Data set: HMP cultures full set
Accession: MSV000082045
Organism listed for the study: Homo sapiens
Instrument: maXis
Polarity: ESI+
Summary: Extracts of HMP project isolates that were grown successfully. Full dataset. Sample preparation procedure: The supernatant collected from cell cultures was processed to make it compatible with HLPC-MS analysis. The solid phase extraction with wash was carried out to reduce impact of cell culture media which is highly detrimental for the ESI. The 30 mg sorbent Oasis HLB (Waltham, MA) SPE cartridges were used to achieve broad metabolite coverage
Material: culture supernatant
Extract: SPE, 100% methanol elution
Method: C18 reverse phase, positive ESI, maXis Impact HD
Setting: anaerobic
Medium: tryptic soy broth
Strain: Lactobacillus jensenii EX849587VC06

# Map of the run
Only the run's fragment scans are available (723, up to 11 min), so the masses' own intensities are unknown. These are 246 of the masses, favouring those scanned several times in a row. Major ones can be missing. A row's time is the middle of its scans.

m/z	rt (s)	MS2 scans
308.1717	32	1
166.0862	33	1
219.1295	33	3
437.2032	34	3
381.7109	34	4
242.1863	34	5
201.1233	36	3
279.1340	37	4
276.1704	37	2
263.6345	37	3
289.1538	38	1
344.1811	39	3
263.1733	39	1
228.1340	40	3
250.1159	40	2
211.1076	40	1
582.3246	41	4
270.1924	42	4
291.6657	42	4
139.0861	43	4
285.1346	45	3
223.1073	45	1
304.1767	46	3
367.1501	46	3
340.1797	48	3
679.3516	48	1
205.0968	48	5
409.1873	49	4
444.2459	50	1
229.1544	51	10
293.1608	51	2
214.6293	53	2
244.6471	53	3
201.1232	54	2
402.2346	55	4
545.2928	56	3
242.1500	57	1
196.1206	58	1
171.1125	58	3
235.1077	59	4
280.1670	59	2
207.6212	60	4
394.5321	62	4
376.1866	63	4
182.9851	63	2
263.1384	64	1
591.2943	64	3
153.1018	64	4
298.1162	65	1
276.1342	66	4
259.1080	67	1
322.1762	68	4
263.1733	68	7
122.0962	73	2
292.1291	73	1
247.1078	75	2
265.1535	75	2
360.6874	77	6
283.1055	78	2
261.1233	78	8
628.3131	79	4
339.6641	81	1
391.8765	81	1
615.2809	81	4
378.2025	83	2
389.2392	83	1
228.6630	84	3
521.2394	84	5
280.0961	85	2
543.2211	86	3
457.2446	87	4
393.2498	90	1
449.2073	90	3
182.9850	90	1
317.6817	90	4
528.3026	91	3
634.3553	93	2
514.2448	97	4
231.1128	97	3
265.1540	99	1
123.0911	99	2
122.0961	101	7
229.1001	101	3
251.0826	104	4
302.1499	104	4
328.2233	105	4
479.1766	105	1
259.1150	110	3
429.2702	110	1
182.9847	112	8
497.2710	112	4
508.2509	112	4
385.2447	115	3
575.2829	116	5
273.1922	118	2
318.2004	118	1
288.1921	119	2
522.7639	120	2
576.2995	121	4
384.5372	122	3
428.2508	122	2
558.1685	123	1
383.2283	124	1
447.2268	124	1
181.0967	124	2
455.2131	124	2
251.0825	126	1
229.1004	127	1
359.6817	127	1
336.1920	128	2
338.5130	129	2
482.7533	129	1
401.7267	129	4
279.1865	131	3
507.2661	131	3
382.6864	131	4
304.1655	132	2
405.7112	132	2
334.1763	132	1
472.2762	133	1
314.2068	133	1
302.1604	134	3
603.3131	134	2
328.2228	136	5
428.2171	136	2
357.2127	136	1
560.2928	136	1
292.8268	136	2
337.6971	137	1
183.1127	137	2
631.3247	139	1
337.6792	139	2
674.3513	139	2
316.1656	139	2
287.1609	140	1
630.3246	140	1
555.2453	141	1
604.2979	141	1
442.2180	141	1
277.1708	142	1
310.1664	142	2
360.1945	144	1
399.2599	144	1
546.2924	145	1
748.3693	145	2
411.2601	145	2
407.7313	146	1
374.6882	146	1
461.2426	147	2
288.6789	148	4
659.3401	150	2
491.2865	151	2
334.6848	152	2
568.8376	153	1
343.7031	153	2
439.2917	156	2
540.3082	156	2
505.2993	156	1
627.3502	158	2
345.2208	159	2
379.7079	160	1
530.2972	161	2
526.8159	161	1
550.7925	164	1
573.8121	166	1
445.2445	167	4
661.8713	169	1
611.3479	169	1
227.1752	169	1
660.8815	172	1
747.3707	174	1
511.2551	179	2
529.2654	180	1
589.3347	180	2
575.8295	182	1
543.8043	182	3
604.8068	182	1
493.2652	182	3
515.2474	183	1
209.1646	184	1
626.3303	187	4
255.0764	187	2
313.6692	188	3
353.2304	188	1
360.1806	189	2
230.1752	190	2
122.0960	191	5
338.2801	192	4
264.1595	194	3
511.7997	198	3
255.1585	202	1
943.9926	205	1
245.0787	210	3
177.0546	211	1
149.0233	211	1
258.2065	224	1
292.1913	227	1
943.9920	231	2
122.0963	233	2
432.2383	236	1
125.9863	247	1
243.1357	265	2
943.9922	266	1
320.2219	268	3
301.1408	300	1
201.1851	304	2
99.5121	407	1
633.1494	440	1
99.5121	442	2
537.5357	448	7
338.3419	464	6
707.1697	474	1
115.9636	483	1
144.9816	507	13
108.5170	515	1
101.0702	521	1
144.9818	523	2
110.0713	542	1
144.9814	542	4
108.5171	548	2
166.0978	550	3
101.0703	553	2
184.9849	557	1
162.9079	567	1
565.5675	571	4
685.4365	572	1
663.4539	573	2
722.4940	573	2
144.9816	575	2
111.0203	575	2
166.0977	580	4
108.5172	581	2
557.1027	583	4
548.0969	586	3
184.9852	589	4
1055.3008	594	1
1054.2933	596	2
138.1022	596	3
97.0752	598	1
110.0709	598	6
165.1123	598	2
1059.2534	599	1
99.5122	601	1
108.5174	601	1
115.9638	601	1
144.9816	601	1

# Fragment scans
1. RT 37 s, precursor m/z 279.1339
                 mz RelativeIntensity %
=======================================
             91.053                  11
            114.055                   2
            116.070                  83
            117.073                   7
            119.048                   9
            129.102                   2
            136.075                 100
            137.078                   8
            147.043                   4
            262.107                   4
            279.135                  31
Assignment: Neutral formula C14H18N2O4 ([M+H]+); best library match tyrosyl-proline, SMILES NC(Cc1ccc(O)cc1)C(=O)N1CCCC1C(=O)O.
Peak assignments: m/z 91.053 C7H7+ benzyl/tropylium; m/z 114.055 C5H8NO2+ (piece *N1CCCC1C(=O)O); m/z 116.070 C5H10NO2+ (piece *N1CCCC1C(=O)O); m/z 119.048 C8H7O+; m/z 136.075 C8H10NO+ tyrosine immonium; m/z 147.043 C9H7O2+; m/z 262.107 C14H16NO4+; m/z 279.135 precursor

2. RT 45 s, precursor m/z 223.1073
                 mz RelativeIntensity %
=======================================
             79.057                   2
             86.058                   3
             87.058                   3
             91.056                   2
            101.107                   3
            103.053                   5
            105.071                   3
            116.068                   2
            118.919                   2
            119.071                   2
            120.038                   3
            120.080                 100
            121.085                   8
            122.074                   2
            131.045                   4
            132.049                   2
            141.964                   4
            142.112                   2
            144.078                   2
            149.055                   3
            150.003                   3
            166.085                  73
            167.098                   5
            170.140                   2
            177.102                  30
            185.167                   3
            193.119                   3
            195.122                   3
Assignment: Level 3: C11H14N2O3 | [M+H]+ | Glycyl-L-phenylalanine or isomer | NCC(=O)NC(Cc1ccccc1)C(=O)O.
Peak assignments: m/z 120.080 C8H10N+; m/z 131.045 C4H7N2O3+; m/z 166.085 C9H12NO2+; m/z 177.102 C10H13N2O+

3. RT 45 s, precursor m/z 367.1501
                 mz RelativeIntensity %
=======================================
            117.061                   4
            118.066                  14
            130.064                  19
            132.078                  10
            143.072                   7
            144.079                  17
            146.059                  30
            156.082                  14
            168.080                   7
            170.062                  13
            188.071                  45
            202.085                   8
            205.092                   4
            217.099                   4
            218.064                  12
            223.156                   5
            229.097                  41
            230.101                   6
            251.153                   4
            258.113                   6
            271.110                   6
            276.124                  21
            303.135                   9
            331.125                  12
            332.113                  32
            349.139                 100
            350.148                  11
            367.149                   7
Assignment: Likely 1-beta-D-Glucopyranosyl-L-tryptophan, NC(Cc1cn(C2OC(CO)C(O)C(O)C2O)c2ccccc12)C(=O)O or a close isomer (C17H22N2O7, [M+H]+). Estimated probability 0.83.
Peak assignments: m/z 118.066 C8H8N+; m/z 130.064 C9H8N+; m/z 144.079 C10H10N+; m/z 146.059 C9H8NO+; m/z 168.080 C12H10N+; m/z 188.071 C11H10NO2+; m/z 202.085 C12H12NO2+; m/z 218.064 C8H12NO6+; m/z 229.097 C13H13N2O2+; m/z 258.113 C15H16NO3+; m/z 276.124 C15H18NO4+; m/z 303.135 C16H19N2O4+; m/z 332.113 C17H18NO6+; m/z 349.139 C17H21N2O6+; m/z 350.148 C17H22N2O6+•; m/z 367.149 precursor

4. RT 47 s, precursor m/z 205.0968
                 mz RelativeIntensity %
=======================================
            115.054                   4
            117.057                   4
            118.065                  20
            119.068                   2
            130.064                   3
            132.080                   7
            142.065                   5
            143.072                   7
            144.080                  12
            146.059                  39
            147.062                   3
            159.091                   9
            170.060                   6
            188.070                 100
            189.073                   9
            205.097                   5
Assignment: Putatively Tryptophan (C11H12N2O2, [M+H]+): NC(Cc1c[nH]c2ccccc12)C(=O)O Ambiguous: O=C(O)CNCc1c[nH]c2ccccc12 fits too.
Peak assignments: m/z 115.054 C9H7+; m/z 118.065 C8H8N+; m/z 130.064 C9H8N+; m/z 132.080 C9H10N+; m/z 142.065 C10H8N+; m/z 144.080 C10H10N+; m/z 146.059 C9H8NO+; m/z 159.091 C10H11N2+; m/z 170.060 C11H8NO+; m/z 188.070 C11H10NO2+; m/z 205.097 precursor

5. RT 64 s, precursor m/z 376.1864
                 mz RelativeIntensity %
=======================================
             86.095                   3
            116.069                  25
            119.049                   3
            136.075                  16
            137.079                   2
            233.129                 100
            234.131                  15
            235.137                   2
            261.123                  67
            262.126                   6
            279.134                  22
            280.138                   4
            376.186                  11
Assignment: Likely Pro-Tyr-Pro, O=C(NC(Cc1ccc(O)cc1)C(=O)N1CCCC1C(=O)O)C1CCCN1 or a close isomer (C19H25N3O5, [M+H]+). Estimated probability 0.74.
Peak assignments: m/z 116.069 C5H10NO2+; m/z 136.075 C8H10NO+; m/z 233.129 C13H17N2O2+; m/z 261.123 C14H17N2O3+; m/z 279.134 C14H19N2O4+; m/z 376.186 precursor

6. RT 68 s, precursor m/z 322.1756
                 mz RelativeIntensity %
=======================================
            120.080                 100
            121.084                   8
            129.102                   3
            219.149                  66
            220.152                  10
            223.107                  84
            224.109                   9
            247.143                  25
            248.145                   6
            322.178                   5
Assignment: Likely Val-Phe-Gly, CC(C)C(N)C(=O)NC(Cc1ccccc1)C(=O)NCC(=O)O or a close isomer (C16H23N3O4, [M+H]+). Estimated probability 0.79. Likely class: Polypeptides.
Peak assignments: m/z 120.080 C8H10N+; m/z 219.149 C13H19N2O+; m/z 223.107 C11H15N2O3+; m/z 247.143 C14H19N2O2+; m/z 322.178 precursor

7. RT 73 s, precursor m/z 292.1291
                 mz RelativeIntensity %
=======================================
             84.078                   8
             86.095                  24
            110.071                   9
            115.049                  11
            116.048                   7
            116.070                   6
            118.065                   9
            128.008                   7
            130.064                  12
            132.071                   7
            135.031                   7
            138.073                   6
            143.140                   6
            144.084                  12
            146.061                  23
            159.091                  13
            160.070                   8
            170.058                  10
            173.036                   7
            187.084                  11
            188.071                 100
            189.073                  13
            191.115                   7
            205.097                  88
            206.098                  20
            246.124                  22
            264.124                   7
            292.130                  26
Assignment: Likely NC(CO)C(=O)NC(Cc1c[nH]c2ccccc12)C(=O)O or a close isomer (C14H17N3O4, [M+H]+). Estimated probability 0.70.
Peak assignments: m/z 110.071 C5H8N3+; m/z 115.049 C4H7N2O2+; m/z 116.048 C8H6N+; m/z 116.070 C5H10NO2+; m/z 118.065 C8H8N+; m/z 128.008 C3H2N3O3+; m/z 130.064 C9H8N+; m/z 146.061 C9H8NO+; m/z 159.091 C10H11N2+; m/z 160.070 C5H10N3O3+; m/z 188.071 C11H10NO2+; m/z 205.097 C11H13N2O2+; m/z 246.124 C13H16N3O2+; m/z 292.130 precursor

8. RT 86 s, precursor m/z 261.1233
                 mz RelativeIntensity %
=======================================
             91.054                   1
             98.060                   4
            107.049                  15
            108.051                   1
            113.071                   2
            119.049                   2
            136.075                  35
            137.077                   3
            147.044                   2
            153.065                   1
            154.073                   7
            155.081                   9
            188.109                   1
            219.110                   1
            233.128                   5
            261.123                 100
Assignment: Formula C14H16N2O3, ion [M+H]+. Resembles cyclo(tyrosyl-prolyl) (O=C1C(Cc2ccc(O)cc2)N=C(O)C2CCCN12) but not peak for peak; possibly an isomer.
Peak assignments: m/z 91.054 C7H7+; m/z 98.060 C5H8NO+; m/z 107.049 C7H7O+; m/z 113.071 C5H9N2O+; m/z 119.049 C8H7O+; m/z 136.075 C8H10NO+; m/z 147.044 C9H7O2+; m/z 153.065 C7H9N2O2+; m/z 154.073 C7H10N2O2+•; m/z 155.081 C7H11N2O2+; m/z 233.128 C13H17N2O2+; m/z 261.123 precursor

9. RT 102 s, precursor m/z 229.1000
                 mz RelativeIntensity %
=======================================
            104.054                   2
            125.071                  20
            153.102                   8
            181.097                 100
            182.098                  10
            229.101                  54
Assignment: [M+H]+ of C10H16N2O2S; a weak lead is cyclo(methionylpropyl), CSCCC1NC(=O)C2CCCN2C1=O or something close to it. Estimated probability 0.60.
Peak assignments: m/z 125.071 C6H9N2O+; m/z 153.102 C8H13N2O+; m/z 181.097 C9H13N2O2+; m/z 229.101 precursor

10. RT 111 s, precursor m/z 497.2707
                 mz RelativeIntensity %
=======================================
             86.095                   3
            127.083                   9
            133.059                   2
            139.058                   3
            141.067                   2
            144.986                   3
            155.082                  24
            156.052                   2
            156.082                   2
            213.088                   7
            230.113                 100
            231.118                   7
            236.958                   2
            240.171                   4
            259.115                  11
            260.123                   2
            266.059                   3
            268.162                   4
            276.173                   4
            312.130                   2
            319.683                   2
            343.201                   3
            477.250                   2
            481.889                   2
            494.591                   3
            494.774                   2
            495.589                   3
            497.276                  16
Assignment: [M+H]+ of C22H36N6O7; a weak lead is CCC(C)C(NC(=O)C1CCCN1C(=O)CN)C(=O)N1CCCC1C(=O)NC(CC(N)=O)C(=O)O or something close to it. Estimated probability 0.52.
Peak assignments: m/z 155.082 C7H11N2O2+; m/z 230.113 C9H16N3O4+; m/z 268.162 C8H22N5O5+

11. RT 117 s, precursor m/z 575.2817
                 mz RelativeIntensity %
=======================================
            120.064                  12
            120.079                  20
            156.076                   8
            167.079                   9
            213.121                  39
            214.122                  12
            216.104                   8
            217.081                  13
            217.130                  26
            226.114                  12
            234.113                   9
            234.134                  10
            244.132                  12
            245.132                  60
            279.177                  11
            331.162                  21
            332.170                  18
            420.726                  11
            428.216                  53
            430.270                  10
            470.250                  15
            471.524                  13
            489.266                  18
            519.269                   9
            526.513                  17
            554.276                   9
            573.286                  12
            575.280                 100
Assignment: [M+H]+ of C27H38N6O8; a weak lead is NC(=O)CCC(NC(=O)C1CCCN1C(=O)C1CCCN1C(=O)C(N)Cc1ccccc1)C(=O)NC(CO)C(=O)O or something close to it. This scan alone may not settle the call. Estimated probability 0.69.
Peak assignments: m/z 156.076 C6H10N3O2+; m/z 213.121 C8H15N5O2+•; m/z 217.081 C8H13N2O5+; m/z 217.130 C8H17N4O3+; m/z 226.114 C5H16N5O5+; m/z 234.113 C13H16NO3+; m/z 244.132 C15H18NO2+; m/z 245.132 C19H17+; m/z 279.177 C9H23N6O4+; m/z 430.270 C24H36N3O4+; m/z 470.250 C22H36N3O8+; m/z 575.280 precursor

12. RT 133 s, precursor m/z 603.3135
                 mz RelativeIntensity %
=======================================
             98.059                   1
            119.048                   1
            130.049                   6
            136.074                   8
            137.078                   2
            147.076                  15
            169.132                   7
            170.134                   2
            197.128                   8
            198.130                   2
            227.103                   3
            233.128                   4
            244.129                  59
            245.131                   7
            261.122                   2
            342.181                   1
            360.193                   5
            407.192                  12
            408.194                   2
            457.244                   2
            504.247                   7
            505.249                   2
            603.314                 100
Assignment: Likely CC(C)C(N)C(=O)N1CCCC1C(=O)NC(Cc1ccc(O)cc1)C(=O)N1CCCC1C(=O)NC(CCC(N)=O)C(=O)O or a close isomer (C29H42N6O8, [M+H]+). Estimated probability 0.77.
Peak assignments: m/z 130.049 C5H8NO3+; m/z 136.074 C8H10NO+; m/z 147.076 C5H11N2O3+; m/z 169.132 C9H17N2O+; m/z 197.128 C10H17N2O2+; m/z 233.128 C13H17N2O2+; m/z 244.129 C10H18N3O4+; m/z 603.314 precursor

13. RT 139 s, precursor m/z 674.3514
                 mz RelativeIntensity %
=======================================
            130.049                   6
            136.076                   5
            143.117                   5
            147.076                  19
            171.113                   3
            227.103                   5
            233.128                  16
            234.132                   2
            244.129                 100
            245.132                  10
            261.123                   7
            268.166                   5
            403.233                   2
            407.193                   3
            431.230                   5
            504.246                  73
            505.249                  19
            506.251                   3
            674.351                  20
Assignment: [M+H]+ of C32H47N7O9; a weak lead is CC(N)C(=O)NC(C(=O)N1CCCC1C(=O)NC(Cc1ccc(O)cc1)C(=O)N1CCCC1C(=O)NC(CCC(N)=O)C(=O)O)C(C)C or something close to it. Estimated probability 0.51.
Peak assignments: m/z 130.049 C5H8NO3+; m/z 136.076 C8H10NO+; m/z 143.117 C7H15N2O+; m/z 147.076 C5H11N2O3+; m/z 233.128 C13H17N2O2+; m/z 261.123 C14H17N2O3+; m/z 674.351 precursor

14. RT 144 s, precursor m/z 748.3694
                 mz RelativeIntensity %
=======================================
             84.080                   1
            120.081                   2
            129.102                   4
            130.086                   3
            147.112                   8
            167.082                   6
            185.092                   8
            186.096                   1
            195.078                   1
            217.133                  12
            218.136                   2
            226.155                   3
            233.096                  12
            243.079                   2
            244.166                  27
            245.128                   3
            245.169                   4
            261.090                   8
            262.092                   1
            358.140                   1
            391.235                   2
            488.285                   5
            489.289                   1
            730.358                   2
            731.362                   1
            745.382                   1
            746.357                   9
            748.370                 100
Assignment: Likely CSCCC(NC(=O)C(N)CCC(=O)O)C(=O)N1CCCC1C(=O)NC(Cc1ccccc1)C(=O)N1CCCC1C(=O)NC(CCCCN)C(=O)O or a close isomer (C35H53N7O9S, [M+H]+). Estimated probability 0.71. Likely class: Polypeptides.
Peak assignments: m/z 84.080 C5H10N+; m/z 120.081 C8H10N+; m/z 129.102 C6H13N2O+; m/z 130.086 C6H12NO2+; m/z 147.112 C6H15N2O2+; m/z 167.082 C8H11N2O2+; m/z 185.092 C8H13N2O3+; m/z 217.133 C13H17N2O+; m/z 226.155 C11H20N3O2+; m/z 244.166 C11H22N3O3+; m/z 245.128 C14H17N2O2+; m/z 730.358 C35H52N7O8S+; m/z 748.370 precursor

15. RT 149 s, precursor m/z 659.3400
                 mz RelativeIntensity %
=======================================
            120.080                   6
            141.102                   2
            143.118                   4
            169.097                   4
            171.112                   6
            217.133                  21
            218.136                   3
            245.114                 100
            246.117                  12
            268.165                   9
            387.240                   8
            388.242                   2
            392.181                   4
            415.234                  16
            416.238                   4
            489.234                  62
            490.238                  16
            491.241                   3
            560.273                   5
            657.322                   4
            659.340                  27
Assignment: Likely CC(NC(=O)C(N)C(C)C)C(=O)N1CCCC1C(=O)NC(Cc1ccccc1)C(=O)N1CCCC1C(=O)NC(CCC(=O)O)C(=O)O or a close isomer (C32H46N6O9, [M+H]+). Estimated probability 0.79.
Peak assignments: m/z 120.080 C8H10N+; m/z 143.118 C7H15N2O+; m/z 169.097 C8H13N2O2+; m/z 171.112 C8H15N2O2+; m/z 217.133 C13H17N2O+; m/z 268.165 C13H22N3O3+; m/z 659.340 precursor

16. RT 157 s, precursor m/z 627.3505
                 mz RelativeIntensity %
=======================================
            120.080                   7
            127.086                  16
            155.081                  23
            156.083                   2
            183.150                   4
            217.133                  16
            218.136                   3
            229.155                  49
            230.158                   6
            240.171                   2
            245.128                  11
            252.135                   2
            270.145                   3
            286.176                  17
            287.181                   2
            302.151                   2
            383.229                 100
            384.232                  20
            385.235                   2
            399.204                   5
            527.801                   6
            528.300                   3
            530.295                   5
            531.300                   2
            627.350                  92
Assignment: Likely Isoleucine, L-prolyl-phenylalanyl-prolylglycyl-prolyl-, CCC(C)C(NC(=O)C1CCCN1C(=O)CNC(=O)C1CCCN1C(=O)C(Cc1ccccc1)NC(=O)C1CCCN1)C(=O)O or a close isomer (C32H46N6O7, [M+H]+). Estimated probability 0.71.
Peak assignments: m/z 120.080 C8H10N+; m/z 127.086 C6H11N2O+; m/z 155.081 C7H11N2O2+; m/z 217.133 C13H17N2O+; m/z 229.155 C11H21N2O3+; m/z 245.128 C14H17N2O2+; m/z 286.176 C13H24N3O4+; m/z 399.204 C21H27N4O4+; m/z 530.295 C27H40N5O6+; m/z 627.350 precursor

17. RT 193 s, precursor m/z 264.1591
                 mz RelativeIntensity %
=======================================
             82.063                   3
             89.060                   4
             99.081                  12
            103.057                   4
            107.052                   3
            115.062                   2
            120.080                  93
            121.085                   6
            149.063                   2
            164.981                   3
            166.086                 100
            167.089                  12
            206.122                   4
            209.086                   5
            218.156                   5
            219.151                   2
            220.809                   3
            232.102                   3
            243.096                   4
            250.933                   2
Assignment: Level 2: Phe-C6:0 | C15H21NO3 | [M+H]+ | CCCCCC(=O)NC(Cc1ccccc1)C(=O)O.
Peak assignments: m/z 99.081 C6H11O+ (piece *C(=O)CCCCC); m/z 120.080 C8H10N+ phenylalanine immonium; m/z 166.086 C9H12NO2+ (piece *NC(Cc1ccccc1)C(=O)O)

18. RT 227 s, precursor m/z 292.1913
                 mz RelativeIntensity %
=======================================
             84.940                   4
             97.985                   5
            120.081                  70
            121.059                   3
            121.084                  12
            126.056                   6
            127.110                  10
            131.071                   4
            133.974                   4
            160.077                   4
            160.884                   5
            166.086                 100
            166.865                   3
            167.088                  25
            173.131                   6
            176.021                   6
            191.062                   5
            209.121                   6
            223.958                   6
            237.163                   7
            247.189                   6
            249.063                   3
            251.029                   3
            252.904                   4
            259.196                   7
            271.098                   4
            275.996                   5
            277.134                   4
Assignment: Likely Phe-C8:0, CCCCCCCC(=O)NC(Cc1ccccc1)C(=O)O or a close isomer (C17H25NO3, [M+H]+). This scan alone may not settle the call. Estimated probability 0.70.
Peak assignments: m/z 120.081 C8H10N+; m/z 131.071 C6H11O3+; m/z 166.086 C9H12NO2+; m/z 173.131 C13H17+
Candidates for C17H25NO3 [M+H]+, with the chance of each: Phe-C8:0, CCCCCCCC(=O)NC(Cc1ccccc1)C(=O)O (0.38); something else (0.62)

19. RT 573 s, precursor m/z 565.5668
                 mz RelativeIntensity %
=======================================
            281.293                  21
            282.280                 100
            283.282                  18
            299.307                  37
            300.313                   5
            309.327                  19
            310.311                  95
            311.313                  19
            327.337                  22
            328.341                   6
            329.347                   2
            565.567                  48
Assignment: Likely N-[2-(hexadecanoylamino)ethyl]octadecanamide, CCCCCCCCCCCCCCCCCC(=O)NCCNC(=O)CCCCCCCCCCCCCCC or a close isomer (C36H72N2O2, [M+H]+). Estimated probability 0.73.
Peak assignments: m/z 281.293 C18H37N2+; m/z 282.280 C18H36NO+; m/z 299.307 C18H39N2O+; m/z 309.327 C20H41N2+; m/z 310.311 C20H40NO+; m/z 327.337 C20H43N2O+; m/z 565.567 precursor

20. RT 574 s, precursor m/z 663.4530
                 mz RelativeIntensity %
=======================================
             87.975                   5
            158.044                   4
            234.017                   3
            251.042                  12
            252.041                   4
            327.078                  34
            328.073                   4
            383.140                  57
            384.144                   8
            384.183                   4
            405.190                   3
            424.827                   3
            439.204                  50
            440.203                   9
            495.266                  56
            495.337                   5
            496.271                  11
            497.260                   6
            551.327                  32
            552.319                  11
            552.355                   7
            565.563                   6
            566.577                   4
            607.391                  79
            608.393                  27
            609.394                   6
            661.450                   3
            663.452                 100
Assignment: Tentative: Tris(2,4-di-tert-butylphenyl)phosphate (C42H63O4P, [M+H]+), CC(C)(C)c1ccc(OP(=O)(Oc2ccc(C(C)(C)C)cc2C(C)(C)C)Oc2ccc(C(C)(C)C)cc2C(C)(C)C)c(C(C)(C)C)c1, or a close isomer.
Peak assignments: m/z 383.140 C22H24O4P+; m/z 439.204 C26H32O4P+; m/z 495.266 C30H40O4P+; m/z 551.327 C34H48O4P+; m/z 607.391 C38H56O4P+

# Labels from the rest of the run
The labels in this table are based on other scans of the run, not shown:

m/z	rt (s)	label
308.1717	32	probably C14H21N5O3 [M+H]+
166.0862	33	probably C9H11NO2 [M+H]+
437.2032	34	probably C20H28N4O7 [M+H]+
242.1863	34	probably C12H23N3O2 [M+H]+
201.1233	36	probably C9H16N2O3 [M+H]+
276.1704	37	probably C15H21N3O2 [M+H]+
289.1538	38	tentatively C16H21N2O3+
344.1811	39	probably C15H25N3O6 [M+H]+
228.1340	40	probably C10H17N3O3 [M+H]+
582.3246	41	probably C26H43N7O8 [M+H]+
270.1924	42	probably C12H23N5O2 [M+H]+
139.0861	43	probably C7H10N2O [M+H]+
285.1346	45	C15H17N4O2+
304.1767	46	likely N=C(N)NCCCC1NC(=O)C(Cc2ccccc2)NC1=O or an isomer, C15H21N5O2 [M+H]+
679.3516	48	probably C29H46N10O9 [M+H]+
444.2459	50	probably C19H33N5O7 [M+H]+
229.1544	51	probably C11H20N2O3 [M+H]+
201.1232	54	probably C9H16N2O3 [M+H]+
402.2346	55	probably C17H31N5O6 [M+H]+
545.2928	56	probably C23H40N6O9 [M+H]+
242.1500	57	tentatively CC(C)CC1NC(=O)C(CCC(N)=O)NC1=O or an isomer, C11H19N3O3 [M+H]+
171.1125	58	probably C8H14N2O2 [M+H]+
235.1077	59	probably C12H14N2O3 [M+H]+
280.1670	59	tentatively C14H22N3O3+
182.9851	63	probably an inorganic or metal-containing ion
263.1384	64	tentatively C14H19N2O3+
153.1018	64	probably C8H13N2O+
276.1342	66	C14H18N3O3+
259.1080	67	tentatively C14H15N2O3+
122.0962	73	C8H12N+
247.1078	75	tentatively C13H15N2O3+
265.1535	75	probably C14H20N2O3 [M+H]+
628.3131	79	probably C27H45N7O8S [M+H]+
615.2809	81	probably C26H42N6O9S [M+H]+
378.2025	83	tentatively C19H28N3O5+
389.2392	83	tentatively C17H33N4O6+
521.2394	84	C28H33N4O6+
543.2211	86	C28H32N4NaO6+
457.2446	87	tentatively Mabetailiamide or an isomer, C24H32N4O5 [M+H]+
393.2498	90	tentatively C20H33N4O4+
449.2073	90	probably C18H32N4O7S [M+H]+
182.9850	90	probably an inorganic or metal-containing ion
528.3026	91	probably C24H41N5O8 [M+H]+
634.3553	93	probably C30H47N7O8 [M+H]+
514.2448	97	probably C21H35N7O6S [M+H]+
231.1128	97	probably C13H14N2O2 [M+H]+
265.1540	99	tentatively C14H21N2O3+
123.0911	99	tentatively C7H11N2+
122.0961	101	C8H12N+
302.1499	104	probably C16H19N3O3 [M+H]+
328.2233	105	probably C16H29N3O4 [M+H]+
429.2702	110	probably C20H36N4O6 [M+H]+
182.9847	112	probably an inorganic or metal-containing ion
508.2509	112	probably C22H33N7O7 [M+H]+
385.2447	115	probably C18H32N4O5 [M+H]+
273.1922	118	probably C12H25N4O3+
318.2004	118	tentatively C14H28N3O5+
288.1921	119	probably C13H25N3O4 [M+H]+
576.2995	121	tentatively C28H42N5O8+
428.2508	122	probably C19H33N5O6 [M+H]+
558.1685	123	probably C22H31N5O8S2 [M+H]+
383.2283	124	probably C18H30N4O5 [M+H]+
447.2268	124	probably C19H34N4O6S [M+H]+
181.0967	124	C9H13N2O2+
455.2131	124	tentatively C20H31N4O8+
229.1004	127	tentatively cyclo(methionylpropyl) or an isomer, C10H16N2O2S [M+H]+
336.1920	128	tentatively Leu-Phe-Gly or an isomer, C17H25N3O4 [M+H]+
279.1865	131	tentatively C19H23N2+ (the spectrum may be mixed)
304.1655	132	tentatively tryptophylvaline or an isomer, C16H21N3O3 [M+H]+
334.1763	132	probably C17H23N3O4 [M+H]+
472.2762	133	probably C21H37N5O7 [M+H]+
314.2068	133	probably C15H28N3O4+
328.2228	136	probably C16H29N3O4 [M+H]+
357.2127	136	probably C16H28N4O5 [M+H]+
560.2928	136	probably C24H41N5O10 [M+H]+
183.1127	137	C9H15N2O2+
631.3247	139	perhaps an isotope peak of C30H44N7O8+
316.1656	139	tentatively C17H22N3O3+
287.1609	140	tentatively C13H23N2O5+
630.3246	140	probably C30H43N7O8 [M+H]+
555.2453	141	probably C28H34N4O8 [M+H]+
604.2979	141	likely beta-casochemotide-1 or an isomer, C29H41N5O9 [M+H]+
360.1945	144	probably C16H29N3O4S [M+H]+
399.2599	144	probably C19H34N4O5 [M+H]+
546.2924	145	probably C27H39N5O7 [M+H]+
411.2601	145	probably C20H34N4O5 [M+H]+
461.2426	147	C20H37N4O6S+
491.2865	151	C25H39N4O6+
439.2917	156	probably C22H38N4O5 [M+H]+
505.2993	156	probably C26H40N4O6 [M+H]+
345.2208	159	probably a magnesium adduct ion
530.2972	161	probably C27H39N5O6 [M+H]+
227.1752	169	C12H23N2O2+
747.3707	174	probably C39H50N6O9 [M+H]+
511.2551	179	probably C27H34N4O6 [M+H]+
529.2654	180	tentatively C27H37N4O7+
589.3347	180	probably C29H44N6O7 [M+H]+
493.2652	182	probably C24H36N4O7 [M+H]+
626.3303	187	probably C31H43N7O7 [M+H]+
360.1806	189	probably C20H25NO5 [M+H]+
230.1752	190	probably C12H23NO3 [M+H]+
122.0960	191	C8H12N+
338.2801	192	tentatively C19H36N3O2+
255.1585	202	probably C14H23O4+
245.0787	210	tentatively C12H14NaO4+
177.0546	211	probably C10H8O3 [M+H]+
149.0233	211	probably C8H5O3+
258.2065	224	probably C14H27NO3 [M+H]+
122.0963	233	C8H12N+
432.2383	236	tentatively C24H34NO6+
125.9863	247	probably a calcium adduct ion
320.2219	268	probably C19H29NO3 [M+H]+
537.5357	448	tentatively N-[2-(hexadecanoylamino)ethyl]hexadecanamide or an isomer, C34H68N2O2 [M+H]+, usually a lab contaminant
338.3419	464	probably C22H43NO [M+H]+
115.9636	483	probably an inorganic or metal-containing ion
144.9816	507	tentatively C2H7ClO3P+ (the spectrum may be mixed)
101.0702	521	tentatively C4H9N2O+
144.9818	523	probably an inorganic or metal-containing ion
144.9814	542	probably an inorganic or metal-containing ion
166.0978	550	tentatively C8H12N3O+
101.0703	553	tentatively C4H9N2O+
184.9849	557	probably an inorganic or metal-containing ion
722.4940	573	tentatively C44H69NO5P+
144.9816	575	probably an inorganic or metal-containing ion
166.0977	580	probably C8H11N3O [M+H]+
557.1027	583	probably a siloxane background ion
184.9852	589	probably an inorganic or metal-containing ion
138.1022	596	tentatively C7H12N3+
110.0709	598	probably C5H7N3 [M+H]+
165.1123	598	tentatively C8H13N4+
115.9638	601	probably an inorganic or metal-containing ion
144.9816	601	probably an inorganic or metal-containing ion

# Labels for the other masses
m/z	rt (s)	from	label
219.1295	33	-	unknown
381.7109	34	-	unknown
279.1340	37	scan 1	putatively tyrosyl-proline, C14H18N2O4 [M+H]+
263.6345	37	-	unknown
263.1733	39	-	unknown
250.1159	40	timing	probably [M+Na]+ of the molecule that gives 228.1340 (C10H17N3O3)
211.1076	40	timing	probably [M+H-NH3]+ of the molecule that gives 228.1340 (C10H17N3O3)
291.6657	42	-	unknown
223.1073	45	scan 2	tentatively Glycyl-L-phenylalanine or an isomer, C11H14N2O3 [M+H]+
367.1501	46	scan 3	likely 1-beta-D-Glucopyranosyl-L-tryptophan or an isomer, C17H22N2O7 [M+H]+
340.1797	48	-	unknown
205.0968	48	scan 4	putatively Tryptophan or an isomer, C11H12N2O2 [M+H]+
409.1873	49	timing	probably [2M+H]+ of the molecule that gives 205.0968 (putatively Tryptophan or an isomer)
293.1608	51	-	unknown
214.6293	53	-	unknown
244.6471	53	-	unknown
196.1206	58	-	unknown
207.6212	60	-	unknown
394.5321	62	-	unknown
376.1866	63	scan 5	likely Pro-Tyr-Pro or an isomer, C19H25N3O5 [M+H]+
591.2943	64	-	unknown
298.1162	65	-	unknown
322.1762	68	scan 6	likely Val-Phe-Gly or an isomer, C16H23N3O4 [M+H]+
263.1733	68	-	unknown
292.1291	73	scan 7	likely NC(CO)C(=O)NC(Cc1c[nH]c2ccccc12)C(=O)O or an isomer, C14H17N3O4 [M+H]+
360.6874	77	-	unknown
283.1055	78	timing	probably [M+Na]+ of the molecule that gives 261.1233 (tentatively cyclo(tyrosyl-prolyl) or an isomer)
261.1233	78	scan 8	tentatively cyclo(tyrosyl-prolyl) or an isomer, C14H16N2O3 [M+H]+
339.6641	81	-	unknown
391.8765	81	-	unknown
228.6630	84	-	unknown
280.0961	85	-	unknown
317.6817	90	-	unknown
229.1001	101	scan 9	tentatively cyclo(methionylpropyl) or an isomer, C10H16N2O2S [M+H]+
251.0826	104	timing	probably [M+Na]+ of the molecule that gives 229.1001 (tentatively cyclo(methionylpropyl) or an isomer)
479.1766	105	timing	probably [2M+Na]+ of the molecule that gives 229.1001 (tentatively cyclo(methionylpropyl) or an isomer)
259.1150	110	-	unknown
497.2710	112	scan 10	tentatively CCC(C)C(NC(=O)C1CCCN1C(=O)CN)C(=O)N1CCCC1C(=O)NC(CC(N)=O)C(=O)O or an isomer, C22H36N6O7 [M+H]+
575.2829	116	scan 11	tentatively NC(=O)CCC(NC(=O)C1CCCN1C(=O)C1CCCN1C(=O)C(N)Cc1ccccc1)C(=O)NC(CO)C(=O)O or an isomer, C27H38N6O8 [M+H]+
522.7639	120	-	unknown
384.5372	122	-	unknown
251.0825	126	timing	probably [M+Na]+ of the molecule that gives 229.1004 (tentatively cyclo(methionylpropyl) or an isomer)
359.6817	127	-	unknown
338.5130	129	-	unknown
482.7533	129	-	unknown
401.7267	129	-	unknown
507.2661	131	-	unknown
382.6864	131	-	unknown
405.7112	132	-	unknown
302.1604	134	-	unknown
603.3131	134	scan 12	likely CC(C)C(N)C(=O)N1CCCC1C(=O)NC(Cc1ccc(O)cc1)C(=O)N1CCCC1C(=O)NC(CCC(N)=O)C(=O)O or an isomer, C29H42N6O8 [M+H]+
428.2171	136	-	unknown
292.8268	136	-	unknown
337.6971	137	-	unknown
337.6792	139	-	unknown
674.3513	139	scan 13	tentatively CC(N)C(=O)NC(C(=O)N1CCCC1C(=O)NC(Cc1ccc(O)cc1)C(=O)N1CCCC1C(=O)NC(CCC(N)=O)C(=O)O)C(C)C or an isomer, C32H47N7O9 [M+H]+
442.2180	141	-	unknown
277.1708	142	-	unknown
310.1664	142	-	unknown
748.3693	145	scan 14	likely CSCCC(NC(=O)C(N)CCC(=O)O)C(=O)N1CCCC1C(=O)NC(Cc1ccccc1)C(=O)N1CCCC1C(=O)NC(CCCCN)C(=O)O or an isomer, C35H53N7O9S [M+H]+
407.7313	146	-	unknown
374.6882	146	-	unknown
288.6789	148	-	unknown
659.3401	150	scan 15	likely CC(NC(=O)C(N)C(C)C)C(=O)N1CCCC1C(=O)NC(Cc1ccccc1)C(=O)N1CCCC1C(=O)NC(CCC(=O)O)C(=O)O or an isomer, C32H46N6O9 [M+H]+
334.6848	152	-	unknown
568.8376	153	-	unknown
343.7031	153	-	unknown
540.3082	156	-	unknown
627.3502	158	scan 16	likely Isoleucine, L-prolyl-phenylalanyl-prolylglycyl-prolyl- or an isomer, C32H46N6O7 [M+H]+
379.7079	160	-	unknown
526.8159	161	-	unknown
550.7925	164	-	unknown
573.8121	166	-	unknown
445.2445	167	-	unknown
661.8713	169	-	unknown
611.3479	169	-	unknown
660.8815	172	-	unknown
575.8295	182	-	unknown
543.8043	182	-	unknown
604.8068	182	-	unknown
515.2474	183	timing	probably [M+Na]+ of the molecule that gives 493.2652 (C24H36N4O7)
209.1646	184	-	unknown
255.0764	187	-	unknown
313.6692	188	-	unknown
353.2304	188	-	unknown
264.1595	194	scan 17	putatively Phe-C6:0, C15H21NO3 [M+H]+
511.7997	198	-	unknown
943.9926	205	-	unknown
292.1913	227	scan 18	likely Phe-C8:0 or an isomer, C17H25NO3 [M+H]+
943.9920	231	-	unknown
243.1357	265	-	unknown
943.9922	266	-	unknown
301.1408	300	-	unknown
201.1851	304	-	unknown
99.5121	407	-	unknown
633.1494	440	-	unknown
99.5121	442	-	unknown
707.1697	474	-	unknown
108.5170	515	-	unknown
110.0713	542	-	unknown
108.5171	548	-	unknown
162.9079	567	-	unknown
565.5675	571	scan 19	likely N-[2-(hexadecanoylamino)ethyl]octadecanamide or an isomer, C36H72N2O2 [M+H]+, usually a lab contaminant
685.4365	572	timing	probably [M+Na]+ of the molecule that gives 663.4539 (tentatively Tris(2,4-di-tert-butylphenyl)phosphate or an isomer), usually a lab contaminant
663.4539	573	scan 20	tentatively Tris(2,4-di-tert-butylphenyl)phosphate or an isomer, C42H63O4P [M+H]+, usually a lab contaminant
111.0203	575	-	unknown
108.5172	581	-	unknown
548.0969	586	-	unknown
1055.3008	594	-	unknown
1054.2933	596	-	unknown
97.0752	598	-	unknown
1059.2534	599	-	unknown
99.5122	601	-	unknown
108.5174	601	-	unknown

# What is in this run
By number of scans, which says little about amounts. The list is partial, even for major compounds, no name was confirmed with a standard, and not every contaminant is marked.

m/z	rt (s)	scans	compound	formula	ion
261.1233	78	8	tentatively cyclo(tyrosyl-prolyl) or an isomer	C14H16N2O3	[M+H]+
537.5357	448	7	tentatively N-[2-(hexadecanoylamino)ethyl]hexadecanamide or an isomer, usually a lab contaminant	C34H68N2O2	[M+H]+
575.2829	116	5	tentatively NC(=O)CCC(NC(=O)C1CCCN1C(=O)C1CCCN1C(=O)C(N)Cc1ccccc1)C(=O)NC(CO)C(=O)O or an isomer	C27H38N6O8	[M+H]+
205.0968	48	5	putatively Tryptophan or an isomer	C11H12N2O2	[M+H]+
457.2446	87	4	tentatively Mabetailiamide or an isomer	C24H32N4O5	[M+H]+
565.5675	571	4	likely N-[2-(hexadecanoylamino)ethyl]octadecanamide or an isomer, usually a lab contaminant	C36H72N2O2	[M+H]+
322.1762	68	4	likely Val-Phe-Gly or an isomer	C16H23N3O4	[M+H]+
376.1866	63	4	likely Pro-Tyr-Pro or an isomer	C19H25N3O5	[M+H]+
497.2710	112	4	tentatively CCC(C)C(NC(=O)C1CCCN1C(=O)CN)C(=O)N1CCCC1C(=O)NC(CC(N)=O)C(=O)O or an isomer	C22H36N6O7	[M+H]+
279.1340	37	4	putatively tyrosyl-proline	C14H18N2O4	[M+H]+
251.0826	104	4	tentatively cyclo(methionylpropyl) or an isomer	C10H16N2O2S	probably [M+Na]+
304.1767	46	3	likely N=C(N)NCCCC1NC(=O)C(Cc2ccccc2)NC1=O or an isomer	C15H21N5O2	[M+H]+
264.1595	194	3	putatively Phe-C6:0	C15H21NO3	[M+H]+
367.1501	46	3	likely 1-beta-D-Glucopyranosyl-L-tryptophan or an isomer	C17H22N2O7	[M+H]+
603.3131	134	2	likely CC(C)C(N)C(=O)N1CCCC1C(=O)NC(Cc1ccc(O)cc1)C(=O)N1CCCC1C(=O)NC(CCC(N)=O)C(=O)O or an isomer	C29H42N6O8	[M+H]+
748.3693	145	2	likely CSCCC(NC(=O)C(N)CCC(=O)O)C(=O)N1CCCC1C(=O)NC(Cc1ccccc1)C(=O)N1CCCC1C(=O)NC(CCCCN)C(=O)O or an isomer	C35H53N7O9S	[M+H]+
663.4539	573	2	tentatively Tris(2,4-di-tert-butylphenyl)phosphate or an isomer, usually a lab contaminant	C42H63O4P	[M+H]+
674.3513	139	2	tentatively CC(N)C(=O)NC(C(=O)N1CCCC1C(=O)NC(Cc1ccc(O)cc1)C(=O)N1CCCC1C(=O)NC(CCC(N)=O)C(=O)O)C(C)C or an isomer	C32H47N7O9	[M+H]+
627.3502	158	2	likely Isoleucine, L-prolyl-phenylalanyl-prolylglycyl-prolyl- or an isomer	C32H46N6O7	[M+H]+
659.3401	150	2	likely CC(NC(=O)C(N)C(C)C)C(=O)N1CCCC1C(=O)NC(Cc1ccccc1)C(=O)N1CCCC1C(=O)NC(CCC(=O)O)C(=O)O or an isomer	C32H46N6O9	[M+H]+
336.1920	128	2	tentatively Leu-Phe-Gly or an isomer	C17H25N3O4	[M+H]+
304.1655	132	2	tentatively tryptophylvaline or an isomer	C16H21N3O3	[M+H]+
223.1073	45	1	tentatively Glycyl-L-phenylalanine or an isomer	C11H14N2O3	[M+H]+
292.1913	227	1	likely Phe-C8:0 or an isomer	C17H25NO3	[M+H]+
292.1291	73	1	likely NC(CO)C(=O)NC(Cc1c[nH]c2ccccc12)C(=O)O or an isomer	C14H17N3O4	[M+H]+
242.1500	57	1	tentatively CC(C)CC1NC(=O)C(CCC(N)=O)NC1=O or an isomer	C11H19N3O3	[M+H]+
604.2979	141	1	likely beta-casochemotide-1 or an isomer	C29H41N5O9	[M+H]+